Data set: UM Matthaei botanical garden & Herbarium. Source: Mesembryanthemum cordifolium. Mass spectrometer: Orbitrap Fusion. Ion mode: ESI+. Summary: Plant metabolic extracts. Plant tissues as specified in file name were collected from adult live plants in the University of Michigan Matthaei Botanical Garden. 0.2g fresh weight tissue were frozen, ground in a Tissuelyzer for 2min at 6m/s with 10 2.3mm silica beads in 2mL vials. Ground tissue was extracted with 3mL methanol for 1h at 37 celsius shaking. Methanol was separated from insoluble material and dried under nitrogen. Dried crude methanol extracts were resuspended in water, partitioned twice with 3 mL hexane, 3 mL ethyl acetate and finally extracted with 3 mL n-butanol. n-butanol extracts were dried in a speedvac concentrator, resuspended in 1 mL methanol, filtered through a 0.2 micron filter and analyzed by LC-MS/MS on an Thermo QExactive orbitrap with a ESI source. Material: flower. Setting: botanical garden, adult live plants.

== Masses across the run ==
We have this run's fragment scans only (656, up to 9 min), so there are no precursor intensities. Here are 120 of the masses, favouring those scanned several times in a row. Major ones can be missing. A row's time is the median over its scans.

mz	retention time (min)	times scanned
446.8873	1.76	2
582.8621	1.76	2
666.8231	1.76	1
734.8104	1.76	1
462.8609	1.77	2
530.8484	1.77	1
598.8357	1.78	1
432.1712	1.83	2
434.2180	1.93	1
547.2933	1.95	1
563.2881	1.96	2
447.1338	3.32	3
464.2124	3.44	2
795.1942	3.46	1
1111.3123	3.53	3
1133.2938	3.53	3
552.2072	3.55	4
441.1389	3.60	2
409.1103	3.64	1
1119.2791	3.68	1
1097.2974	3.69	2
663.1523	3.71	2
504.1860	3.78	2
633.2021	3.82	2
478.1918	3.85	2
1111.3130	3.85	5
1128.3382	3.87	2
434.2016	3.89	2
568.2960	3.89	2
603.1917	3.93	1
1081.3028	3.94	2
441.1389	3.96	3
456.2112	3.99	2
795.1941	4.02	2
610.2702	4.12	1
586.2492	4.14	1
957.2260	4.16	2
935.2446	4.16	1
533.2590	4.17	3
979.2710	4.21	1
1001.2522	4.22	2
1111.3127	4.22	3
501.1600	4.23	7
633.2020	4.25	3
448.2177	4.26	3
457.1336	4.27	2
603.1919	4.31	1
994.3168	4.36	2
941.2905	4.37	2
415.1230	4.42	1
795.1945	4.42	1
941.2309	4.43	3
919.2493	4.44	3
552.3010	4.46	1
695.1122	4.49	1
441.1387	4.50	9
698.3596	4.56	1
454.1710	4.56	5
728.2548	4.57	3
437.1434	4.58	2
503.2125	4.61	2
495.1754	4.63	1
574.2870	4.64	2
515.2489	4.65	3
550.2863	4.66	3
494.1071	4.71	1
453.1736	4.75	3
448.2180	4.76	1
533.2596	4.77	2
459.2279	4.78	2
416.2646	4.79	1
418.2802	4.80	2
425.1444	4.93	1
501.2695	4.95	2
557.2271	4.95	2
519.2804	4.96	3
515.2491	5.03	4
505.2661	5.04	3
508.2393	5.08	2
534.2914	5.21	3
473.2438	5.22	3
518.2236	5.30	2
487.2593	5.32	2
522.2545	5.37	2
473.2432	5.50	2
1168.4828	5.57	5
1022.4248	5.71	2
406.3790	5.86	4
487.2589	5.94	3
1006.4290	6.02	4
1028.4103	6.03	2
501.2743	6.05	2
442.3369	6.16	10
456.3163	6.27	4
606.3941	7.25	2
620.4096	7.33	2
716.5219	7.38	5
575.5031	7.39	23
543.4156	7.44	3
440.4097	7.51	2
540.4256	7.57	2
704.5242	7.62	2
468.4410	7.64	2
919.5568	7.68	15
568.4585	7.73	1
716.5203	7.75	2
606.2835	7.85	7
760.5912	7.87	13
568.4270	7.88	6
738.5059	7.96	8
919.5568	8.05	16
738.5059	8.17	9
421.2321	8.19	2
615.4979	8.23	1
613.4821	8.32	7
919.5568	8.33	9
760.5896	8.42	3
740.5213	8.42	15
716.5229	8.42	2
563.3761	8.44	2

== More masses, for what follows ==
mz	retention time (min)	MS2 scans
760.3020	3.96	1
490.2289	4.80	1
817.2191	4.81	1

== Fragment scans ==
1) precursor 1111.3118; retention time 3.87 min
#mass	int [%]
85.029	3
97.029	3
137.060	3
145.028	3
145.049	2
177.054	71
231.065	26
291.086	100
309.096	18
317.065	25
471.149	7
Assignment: [M+H]+ of C49H58O29; a weak lead is COc1cc(C=CC(=O)OCC2OC(Oc3c(-c4ccc(OC5OC(CO)C(O)C(O)C5O)cc4)oc4cc(OC5OC(CO)C(OC6OC(CO)C(O)C(O)C6O)C(O)C5O)cc(O)c4c3=O)C(O)C(O)C2O)ccc1O or something close to it. Estimated probability 0.53. Class: Flavonoids.

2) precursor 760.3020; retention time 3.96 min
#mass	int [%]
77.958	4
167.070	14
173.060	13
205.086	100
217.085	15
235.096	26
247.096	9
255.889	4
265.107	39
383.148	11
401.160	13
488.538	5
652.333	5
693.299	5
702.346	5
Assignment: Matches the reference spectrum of Eleutheroside E. Formula C34H46O18, ion [M+NH4]+, structure COc1cc(C2OCC3C(c4cc(OC)c(OC5OC(CO)C(O)C(O)C5O)c(OC)c4)OCC23)cc(OC)c1OC1OC(CO)C(O)C(O)C1O. A positional isomer or stereoisomer could give the same spectrum.

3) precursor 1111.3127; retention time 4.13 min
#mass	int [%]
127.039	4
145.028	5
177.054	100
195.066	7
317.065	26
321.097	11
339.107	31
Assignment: [M+H]+ of C49H58O29: COc1cc(C=CC(=O)OC2C(OC3C(Oc4c(-c5ccc(O)cc5)oc5cc(OC6OC(CO)C(OC7OC(CO)C(O)C(O)C7O)C(O)C6O)cc(O)c5c4=O)OC(CO)C(O)C3O)OC(CO)C(O)C2O)ccc1O, or an isomer much like it. Estimated probability 0.91.

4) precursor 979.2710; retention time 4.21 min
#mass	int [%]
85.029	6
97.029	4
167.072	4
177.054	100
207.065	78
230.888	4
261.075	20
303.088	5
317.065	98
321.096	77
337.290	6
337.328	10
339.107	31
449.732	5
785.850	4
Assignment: [M+H]+ of C44H50O25; a weak lead is COc1cc(C=CC(=O)OCC2OC(OC3C(Oc4c(-c5ccc(O)c(OC)c5)oc5cc(OC6OC(CO)C(O)C(O)C6O)cc(O)c5c4=O)OC(CO)C(O)C3O)C(O)C(O)C2O)ccc1O or something close to it. Estimated probability 0.52.
Candidates, with the chance of each: COc1cc(C=CC(=O)OCC2OC(OC3C(Oc4c(-c5ccc(O)c(OC)c5)oc5cc(OC6OC(CO)C(O)C(O)C6O)cc(O)c5c4=O)OC(CO)C(O)C3O)C(O)C(O)C2O)ccc1O as [M+H]+ (0.22) | COc1cc(C=CC(=O)OCC2OC(Oc3cc4c(OC5OC(CO)C(O)C(O)C5O)cc(O)cc4[o+]c3-c3cc(O)c(O)c(OC)c3)C(OC3OC(CO)C(O)C(O)C3O)C(O)C2O)ccc1O as [M]+ (in silico) (0.04) | not listed (0.74)

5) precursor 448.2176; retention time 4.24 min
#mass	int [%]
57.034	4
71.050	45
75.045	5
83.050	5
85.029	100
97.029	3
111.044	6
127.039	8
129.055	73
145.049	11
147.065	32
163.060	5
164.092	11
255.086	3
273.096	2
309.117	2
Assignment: [M+NH4]+ of C20H30O10; a weak lead is CC1OC(OC2C(O)C(CO)OC(OCCc3ccccc3)C2O)C(O)C(O)C1O or something close to it. Estimated probability 0.52. Class: Organooxygen compounds.

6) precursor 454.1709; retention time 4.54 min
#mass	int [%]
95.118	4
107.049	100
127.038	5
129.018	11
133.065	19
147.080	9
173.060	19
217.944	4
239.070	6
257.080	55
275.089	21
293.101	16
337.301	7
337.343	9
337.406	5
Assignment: Ion C21H28NO10+, likely [M+NH4]+ of C21H24O10; structure open. Estimated probability 1.00.

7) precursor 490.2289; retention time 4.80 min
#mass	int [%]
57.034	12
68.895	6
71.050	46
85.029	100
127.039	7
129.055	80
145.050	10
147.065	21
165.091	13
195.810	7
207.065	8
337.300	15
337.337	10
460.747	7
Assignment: [M+NH4]+ of C22H32O11; a weak lead is Eugenol rutinoside, C=CCc1ccc(OC2OC(COC3OC(C)C(O)C(O)C3O)C(O)C(O)C2O)c(OC)c1 or something close to it. Estimated probability 0.52.
Candidates for C22H32O11 [M+NH4]+, with the chance of each: Eugenol rutinoside, C=CCc1ccc(OC2OC(COC3OC(C)C(O)C(O)C3O)C(O)C(O)C2O)c(OC)c1 (0.35) | not listed (0.65)

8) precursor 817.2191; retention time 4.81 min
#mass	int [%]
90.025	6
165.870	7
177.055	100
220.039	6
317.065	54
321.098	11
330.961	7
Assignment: [M+H]+ of C38H40O20; a weak lead is COc1cc(C=CC(=O)OCC2OC(OC3C(Oc4c(-c5ccc(O)c(OC)c5)oc5cc(O)cc(O)c5c4=O)OC(CO)C(O)C3O)C(O)C(O)C2O)ccc1O or something close to it. Estimated probability 0.52. Class: Flavonoids.
Candidates for C38H40O20 [M+H]+, with the chance of each: COc1cc(C=CC(=O)OCC2OC(OC3C(Oc4c(-c5ccc(O)c(OC)c5)oc5cc(O)cc(O)c5c4=O)OC(CO)C(O)C3O)C(O)C(O)C2O)ccc1O (0.16) | COc1cc(C=CC(=O)OCC2OC(Oc3c(-c4ccc(O)c(OC)c4)oc4cc(O)cc(O)c4c3=O)C(OC3OC(CO)C(O)C(O)C3O)C(O)C2O)ccc1O (in silico) (0.03) | COc1cc(C=CC(=O)OCC2OC(Oc3c(-c4ccc(O)c(OC)c4)oc4cc(OC5OC(CO)C(O)C(O)C5O)cc(O)c4c3=O)C(O)C(O)C2O)ccc1O (in silico) (0.03) | not listed (0.78)

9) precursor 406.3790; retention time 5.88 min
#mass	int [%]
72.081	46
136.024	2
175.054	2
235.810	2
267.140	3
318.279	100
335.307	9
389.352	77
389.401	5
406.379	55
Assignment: Precursor loses NH3 to 389.352. Probably FA 18:3 amide of spermidine, C25H47N3O, as [M+H]+. Estimated probability 0.72.

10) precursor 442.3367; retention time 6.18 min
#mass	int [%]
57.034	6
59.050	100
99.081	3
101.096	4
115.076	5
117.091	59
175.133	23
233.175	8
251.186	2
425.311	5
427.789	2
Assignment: [M+NH4]+ of C21H44O8, probably PPG (7), CC(O)COC(C)COC(C)COC(C)COC(C)COC(C)COC(C)CO. Estimated probability 0.86. Class: Organooxygen compounds.
Candidates for C21H44O8 [M+NH4]+, with the chance of each: PPG (7), CC(O)COC(C)COC(C)COC(C)COC(C)COC(C)COC(C)CO (0.86) | CC(O)COCC(C)OCC(C)OCC(C)OCC(C)OCC(C)OCC(C)O (0.03) | not listed (0.11)

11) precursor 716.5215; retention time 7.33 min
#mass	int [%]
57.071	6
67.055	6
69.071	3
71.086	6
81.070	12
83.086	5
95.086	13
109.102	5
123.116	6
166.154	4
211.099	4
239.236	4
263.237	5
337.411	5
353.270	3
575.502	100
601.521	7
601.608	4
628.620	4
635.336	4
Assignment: phosphatidylethanolamine; PE 34:2; C39H74NO8P; [M+H]+.

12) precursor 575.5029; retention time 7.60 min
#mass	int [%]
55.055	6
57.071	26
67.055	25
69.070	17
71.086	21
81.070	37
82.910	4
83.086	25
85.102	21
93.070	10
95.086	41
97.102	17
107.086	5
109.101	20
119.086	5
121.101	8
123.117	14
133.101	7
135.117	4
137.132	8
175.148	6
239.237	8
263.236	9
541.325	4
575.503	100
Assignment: Ion C37H67O4+, likely [M+H-H2O]+ of C37H68O5; structure open. Estimated probability 0.94. Class: Glycerolipids.

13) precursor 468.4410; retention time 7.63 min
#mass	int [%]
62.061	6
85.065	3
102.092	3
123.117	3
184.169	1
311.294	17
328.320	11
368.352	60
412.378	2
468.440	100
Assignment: [M+H]+ of C29H57NO3; probably CCCCCCCCCCCCCCCCCC(=O)OCCN1C(C)(C)CC(O)CC1(C)C or a near isomer. Estimated probability 0.71. Class: Fatty Acyls.

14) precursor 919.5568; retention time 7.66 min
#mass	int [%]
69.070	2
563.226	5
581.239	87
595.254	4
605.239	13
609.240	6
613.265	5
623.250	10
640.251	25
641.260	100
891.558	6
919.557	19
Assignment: Ion C55H75N4O8+, likely [M+H]+ of C55H74N4O8; structure open. Estimated probability 0.82.
Candidates for C55H74N4O8 [M+H]+, with the chance of each: CCC1=C(C=O)c2cc3[nH]c(cc4nc(c5c6[nH]c(cc1n2)c(C)c6C(=O)C5C(=O)OC)C(CCC(=O)OCC=C(C)CCCC(C)CCCC(C)CCCC(C)C)C4C)c(C)c3C(O)CO (in silico) (0.12) | CCC1=C(C)C2=CC3=NC(=C(C)C3=C(C)O)C=C3NC(=C4C5=NC(=CC1=N2)C(C)=C5C(=O)OC4(O)C(=O)OC)C(CCC(=O)OCC=C(C)CCCC(C)CCCC(C)CCCC(C)C)C3C (0.06) | not listed (0.82)

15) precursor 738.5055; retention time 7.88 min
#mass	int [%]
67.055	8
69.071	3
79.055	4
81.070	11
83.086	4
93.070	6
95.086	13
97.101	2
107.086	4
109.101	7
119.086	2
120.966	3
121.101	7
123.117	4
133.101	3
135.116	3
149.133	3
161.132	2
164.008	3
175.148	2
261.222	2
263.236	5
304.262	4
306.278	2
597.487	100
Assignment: phosphatidylethanolamine; PE 36:5; C41H72NO8P; [M+H]+.

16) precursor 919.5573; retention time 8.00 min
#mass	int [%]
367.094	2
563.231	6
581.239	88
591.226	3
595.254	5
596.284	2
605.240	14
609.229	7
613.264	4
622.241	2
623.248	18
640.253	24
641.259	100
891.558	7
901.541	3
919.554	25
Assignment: Ion C55H75N4O8+, likely [M+H]+ of C55H74N4O8; structure open. Estimated probability 0.82. Class: Tetrapyrroles and derivatives.
Candidates for C55H74N4O8 [M+H]+, with the chance of each: CCC1=C(C=O)c2cc3[nH]c(cc4nc(c5c6[nH]c(cc1n2)c(C)c6C(=O)C5C(=O)OC)C(CCC(=O)OCC=C(C)CCCC(C)CCCC(C)CCCC(C)C)C4C)c(C)c3C(O)CO (in silico) (0.12) | CCC1=C(C)C2=CC3=NC(=C(C)C3=C(C)O)C=C3NC(=C4C5=NC(=CC1=N2)C(C)=C5C(=O)OC4(O)C(=O)OC)C(CCC(=O)OCC=C(C)CCCC(C)CCCC(C)CCCC(C)C)C3C (0.06) | not listed (0.82)

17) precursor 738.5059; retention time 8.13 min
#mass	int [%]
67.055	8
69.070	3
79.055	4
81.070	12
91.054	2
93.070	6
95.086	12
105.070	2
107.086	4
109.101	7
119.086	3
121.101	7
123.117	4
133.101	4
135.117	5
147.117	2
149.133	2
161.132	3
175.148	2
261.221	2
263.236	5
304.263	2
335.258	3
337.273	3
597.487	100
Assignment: [M+H]+ of PE 36:5, C41H72NO8P (rule-based lipid annotation). Only the total of carbons and double bonds is known.

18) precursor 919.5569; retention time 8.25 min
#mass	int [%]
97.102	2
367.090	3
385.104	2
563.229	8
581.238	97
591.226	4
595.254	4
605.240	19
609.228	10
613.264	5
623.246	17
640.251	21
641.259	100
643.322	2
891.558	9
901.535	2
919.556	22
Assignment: Ion C55H75N4O8+, likely [M+H]+ of C55H74N4O8; structure open. Estimated probability 0.82. Class: Tetrapyrroles and derivatives.
Candidates for C55H74N4O8 [M+H]+, with the chance of each: CCC1=C(C=O)c2cc3[nH]c(cc4nc(c5c6[nH]c(cc1n2)c(C)c6C(=O)C5C(=O)OC)C(CCC(=O)OCC=C(C)CCCC(C)CCCC(C)CCCC(C)C)C4C)c(C)c3C(O)CO (in silico) (0.12) | CCC1=C(C)C2=CC3=NC(=C(C)C3=C(C)O)C=C3NC(=C4C5=NC(=CC1=N2)C(C)=C5C(=O)OC4(O)C(=O)OC)C(CCC(=O)OCC=C(C)CCCC(C)CCCC(C)CCCC(C)C)C3C (0.06) | not listed (0.82)

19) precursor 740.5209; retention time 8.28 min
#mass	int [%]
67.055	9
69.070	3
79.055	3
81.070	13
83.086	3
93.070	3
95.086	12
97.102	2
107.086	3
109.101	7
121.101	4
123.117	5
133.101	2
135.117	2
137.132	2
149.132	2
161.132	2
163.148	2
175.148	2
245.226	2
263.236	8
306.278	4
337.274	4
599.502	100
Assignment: Fragments are those of a phosphatidylethanolamine. Mass fits PE 36:4, C41H74NO8P, as [M+H]+. Only the total of carbons and double bonds is known.

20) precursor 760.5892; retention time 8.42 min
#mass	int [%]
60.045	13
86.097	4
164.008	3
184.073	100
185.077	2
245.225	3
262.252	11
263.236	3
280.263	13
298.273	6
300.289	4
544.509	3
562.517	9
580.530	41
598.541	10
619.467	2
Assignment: [M+H]+ of PC 34:1, C42H82NO8P (rule-based lipid annotation). Only the total of carbons and double bonds is known.

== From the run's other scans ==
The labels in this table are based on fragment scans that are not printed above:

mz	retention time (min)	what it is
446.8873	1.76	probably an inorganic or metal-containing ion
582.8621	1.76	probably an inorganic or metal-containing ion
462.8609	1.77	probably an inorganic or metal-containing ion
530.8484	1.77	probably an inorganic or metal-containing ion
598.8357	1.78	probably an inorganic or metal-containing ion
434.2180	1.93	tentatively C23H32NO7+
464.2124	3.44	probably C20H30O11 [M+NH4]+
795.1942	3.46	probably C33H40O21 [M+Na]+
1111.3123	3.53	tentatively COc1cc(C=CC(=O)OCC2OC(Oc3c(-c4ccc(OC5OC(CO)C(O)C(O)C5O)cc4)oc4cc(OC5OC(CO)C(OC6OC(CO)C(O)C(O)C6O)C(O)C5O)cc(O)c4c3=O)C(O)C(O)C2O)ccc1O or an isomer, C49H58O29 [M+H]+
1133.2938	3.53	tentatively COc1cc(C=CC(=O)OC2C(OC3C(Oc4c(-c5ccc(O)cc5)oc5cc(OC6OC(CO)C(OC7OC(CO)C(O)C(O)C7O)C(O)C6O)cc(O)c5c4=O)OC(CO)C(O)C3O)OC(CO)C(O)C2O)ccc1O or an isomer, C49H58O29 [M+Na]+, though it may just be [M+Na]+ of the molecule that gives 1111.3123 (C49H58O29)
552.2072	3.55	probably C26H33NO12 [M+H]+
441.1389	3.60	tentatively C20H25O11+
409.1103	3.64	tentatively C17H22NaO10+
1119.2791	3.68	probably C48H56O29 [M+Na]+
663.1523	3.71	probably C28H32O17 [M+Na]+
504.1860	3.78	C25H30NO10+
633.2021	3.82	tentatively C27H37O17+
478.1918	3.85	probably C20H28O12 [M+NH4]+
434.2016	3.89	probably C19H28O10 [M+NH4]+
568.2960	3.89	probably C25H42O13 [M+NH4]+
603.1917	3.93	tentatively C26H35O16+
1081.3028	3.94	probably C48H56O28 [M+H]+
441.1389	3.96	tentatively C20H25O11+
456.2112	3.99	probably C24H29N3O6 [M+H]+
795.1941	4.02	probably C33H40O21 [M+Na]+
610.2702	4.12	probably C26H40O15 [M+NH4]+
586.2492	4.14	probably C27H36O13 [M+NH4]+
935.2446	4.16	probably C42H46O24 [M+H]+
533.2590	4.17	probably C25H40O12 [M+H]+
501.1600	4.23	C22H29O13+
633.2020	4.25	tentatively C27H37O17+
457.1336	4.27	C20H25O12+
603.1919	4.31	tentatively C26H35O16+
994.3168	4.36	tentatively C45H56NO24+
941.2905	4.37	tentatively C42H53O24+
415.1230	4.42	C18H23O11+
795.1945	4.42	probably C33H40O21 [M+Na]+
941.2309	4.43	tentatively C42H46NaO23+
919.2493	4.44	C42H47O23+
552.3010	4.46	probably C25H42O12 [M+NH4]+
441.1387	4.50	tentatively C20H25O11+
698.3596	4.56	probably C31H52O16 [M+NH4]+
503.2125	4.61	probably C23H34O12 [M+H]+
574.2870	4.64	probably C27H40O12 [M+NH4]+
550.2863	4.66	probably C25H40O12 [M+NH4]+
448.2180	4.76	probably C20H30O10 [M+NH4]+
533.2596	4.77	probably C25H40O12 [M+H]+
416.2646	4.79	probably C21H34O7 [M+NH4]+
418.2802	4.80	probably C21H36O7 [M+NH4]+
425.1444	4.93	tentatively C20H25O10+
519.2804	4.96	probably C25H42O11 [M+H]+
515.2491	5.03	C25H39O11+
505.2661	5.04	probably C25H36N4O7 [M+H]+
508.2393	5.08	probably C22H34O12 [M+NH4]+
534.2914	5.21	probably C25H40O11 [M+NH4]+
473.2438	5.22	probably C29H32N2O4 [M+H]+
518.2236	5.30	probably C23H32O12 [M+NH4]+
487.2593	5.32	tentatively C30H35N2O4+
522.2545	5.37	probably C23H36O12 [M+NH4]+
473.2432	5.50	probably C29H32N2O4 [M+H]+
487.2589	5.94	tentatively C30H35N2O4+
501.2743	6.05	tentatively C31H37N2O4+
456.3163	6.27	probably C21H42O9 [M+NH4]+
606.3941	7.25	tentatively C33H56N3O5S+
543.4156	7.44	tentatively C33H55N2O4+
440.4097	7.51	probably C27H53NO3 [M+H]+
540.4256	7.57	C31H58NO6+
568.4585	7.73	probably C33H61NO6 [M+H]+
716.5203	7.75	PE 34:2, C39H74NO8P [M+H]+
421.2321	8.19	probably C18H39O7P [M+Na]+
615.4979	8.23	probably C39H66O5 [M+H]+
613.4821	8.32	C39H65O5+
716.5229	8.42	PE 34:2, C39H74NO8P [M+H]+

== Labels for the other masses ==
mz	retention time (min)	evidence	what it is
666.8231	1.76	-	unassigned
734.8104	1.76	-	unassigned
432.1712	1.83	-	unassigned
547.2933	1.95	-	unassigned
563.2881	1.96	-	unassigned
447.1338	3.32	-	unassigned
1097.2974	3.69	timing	probably [M+H]+ of the molecule that gives 1119.2791 (C48H56O29)
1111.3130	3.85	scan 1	tentatively COc1cc(C=CC(=O)OCC2OC(Oc3c(-c4ccc(OC5OC(CO)C(O)C(O)C5O)cc4)oc4cc(OC5OC(CO)C(OC6OC(CO)C(O)C(O)C6O)C(O)C5O)cc(O)c4c3=O)C(O)C(O)C2O)ccc1O or an isomer, C49H58O29 [M+H]+
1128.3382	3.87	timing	probably [M+NH4]+ of the molecule that gives 1111.3130 (C49H58O29)
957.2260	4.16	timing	probably [M+Na]+ of the molecule that gives 935.2446 (C42H46O24)
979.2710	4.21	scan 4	tentatively COc1cc(C=CC(=O)OCC2OC(OC3C(Oc4c(-c5ccc(O)c(OC)c5)oc5cc(OC6OC(CO)C(O)C(O)C6O)cc(O)c5c4=O)OC(CO)C(O)C3O)C(O)C(O)C2O)ccc1O or an isomer, C44H50O25 [M+H]+
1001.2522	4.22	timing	probably [M+Na]+ of the molecule that gives 979.2710 (C44H50O25)
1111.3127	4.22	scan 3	COc1cc(C=CC(=O)OC2C(OC3C(Oc4c(-c5ccc(O)cc5)oc5cc(OC6OC(CO)C(OC7OC(CO)C(O)C(O)C7O)C(O)C6O)cc(O)c5c4=O)OC(CO)C(O)C3O)OC(CO)C(O)C2O)ccc1O or an isomer, C49H58O29 [M+H]+
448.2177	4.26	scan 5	tentatively CC1OC(OC2C(O)C(CO)OC(OCCc3ccccc3)C2O)C(O)C(O)C1O or an isomer, C20H30O10 [M+NH4]+
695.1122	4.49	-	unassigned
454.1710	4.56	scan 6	probably C21H24O10 [M+NH4]+
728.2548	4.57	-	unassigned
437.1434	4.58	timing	probably [M+H]+ of the molecule that gives 454.1710 (C21H24O10)
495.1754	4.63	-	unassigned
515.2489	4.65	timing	probably [M+H-H2O]+ of the molecule that gives 550.2863 (C25H40O12)
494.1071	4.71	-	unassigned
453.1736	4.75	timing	probably [M+Na]+ of the molecule that gives 448.2180 (C20H30O10)
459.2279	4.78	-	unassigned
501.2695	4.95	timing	probably [M+H-H2O]+ of the molecule that gives 519.2804 (C25H42O11)
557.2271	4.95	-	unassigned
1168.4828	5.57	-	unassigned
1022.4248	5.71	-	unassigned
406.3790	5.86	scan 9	likely FA 18:3 amide of spermidine, C25H47N3O [M+H]+
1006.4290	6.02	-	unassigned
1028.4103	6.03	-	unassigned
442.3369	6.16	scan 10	likely PPG (7), C21H44O8 [M+NH4]+, usually a lab contaminant
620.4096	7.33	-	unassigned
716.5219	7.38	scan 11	PE 34:2, C39H74NO8P [M+H]+
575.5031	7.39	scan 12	probably C37H68O5 [M+H-H2O]+
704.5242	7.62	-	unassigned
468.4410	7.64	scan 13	likely CCCCCCCCCCCCCCCCCC(=O)OCCN1C(C)(C)CC(O)CC1(C)C or an isomer, C29H57NO3 [M+H]+, usually a lab contaminant
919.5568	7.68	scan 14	probably C55H74N4O8 [M+H]+
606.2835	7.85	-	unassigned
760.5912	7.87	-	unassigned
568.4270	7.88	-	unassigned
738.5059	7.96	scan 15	PE 36:5, C41H72NO8P [M+H]+
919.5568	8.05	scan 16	probably C55H74N4O8 [M+H]+
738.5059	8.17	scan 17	PE 36:5, C41H72NO8P [M+H]+
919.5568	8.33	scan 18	probably C55H74N4O8 [M+H]+
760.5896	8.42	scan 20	PC 34:1, C42H82NO8P [M+H]+
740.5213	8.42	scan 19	PE 36:4, C41H74NO8P [M+H]+
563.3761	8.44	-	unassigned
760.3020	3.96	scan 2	putatively Eleutheroside E or an isomer, C34H46O18 [M+NH4]+
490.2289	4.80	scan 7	tentatively Eugenol rutinoside or an isomer, C22H32O11 [M+NH4]+
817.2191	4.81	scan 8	tentatively COc1cc(C=CC(=O)OCC2OC(OC3C(Oc4c(-c5ccc(O)c(OC)c5)oc5cc(O)cc(O)c5c4=O)OC(CO)C(O)C3O)C(O)C(O)C2O)ccc1O or an isomer, C38H40O20 [M+H]+

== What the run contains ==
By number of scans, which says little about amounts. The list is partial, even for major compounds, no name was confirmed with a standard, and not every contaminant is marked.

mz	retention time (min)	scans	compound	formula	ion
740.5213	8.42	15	PE 36:4	C41H74NO8P	[M+H]+
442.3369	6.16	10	likely PPG (7), usually a lab contaminant	C21H44O8	[M+NH4]+
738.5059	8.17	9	PE 36:5	C41H72NO8P	[M+H]+
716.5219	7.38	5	PE 34:2	C39H74NO8P	[M+H]+
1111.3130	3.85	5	tentatively COc1cc(C=CC(=O)OCC2OC(Oc3c(-c4ccc(OC5OC(CO)C(O)C(O)C5O)cc4)oc4cc(OC5OC(CO)C(OC6OC(CO)C(O)C(O)C6O)C(O)C5O)cc(O)c4c3=O)C(O)C(O)C2O)ccc1O or an isomer	C49H58O29	[M+H]+
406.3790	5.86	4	likely FA 18:3 amide of spermidine	C25H47N3O	[M+H]+
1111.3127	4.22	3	COc1cc(C=CC(=O)OC2C(OC3C(Oc4c(-c5ccc(O)cc5)oc5cc(OC6OC(CO)C(OC7OC(CO)C(O)C(O)C7O)C(O)C6O)cc(O)c5c4=O)OC(CO)C(O)C3O)OC(CO)C(O)C2O)ccc1O or an isomer	C49H58O29	[M+H]+
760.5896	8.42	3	PC 34:1	C42H82NO8P	[M+H]+
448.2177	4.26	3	tentatively CC1OC(OC2C(O)C(CO)OC(OCCc3ccccc3)C2O)C(O)C(O)C1O or an isomer	C20H30O10	[M+NH4]+
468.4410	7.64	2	likely CCCCCCCCCCCCCCCCCC(=O)OCCN1C(C)(C)CC(O)CC1(C)C or an isomer, usually a lab contaminant	C29H57NO3	[M+H]+
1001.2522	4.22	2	tentatively COc1cc(C=CC(=O)OCC2OC(OC3C(Oc4c(-c5ccc(O)c(OC)c5)oc5cc(OC6OC(CO)C(O)C(O)C6O)cc(O)c5c4=O)OC(CO)C(O)C3O)C(O)C(O)C2O)ccc1O or an isomer	C44H50O25	probably [M+Na]+
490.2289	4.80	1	tentatively Eugenol rutinoside or an isomer	C22H32O11	[M+NH4]+
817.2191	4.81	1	tentatively COc1cc(C=CC(=O)OCC2OC(OC3C(Oc4c(-c5ccc(O)c(OC)c5)oc5cc(O)cc(O)c5c4=O)OC(CO)C(O)C3O)C(O)C(O)C2O)ccc1O or an isomer	C38H40O20	[M+H]+
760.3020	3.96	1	putatively Eleutheroside E or an isomer	C34H46O18	[M+NH4]+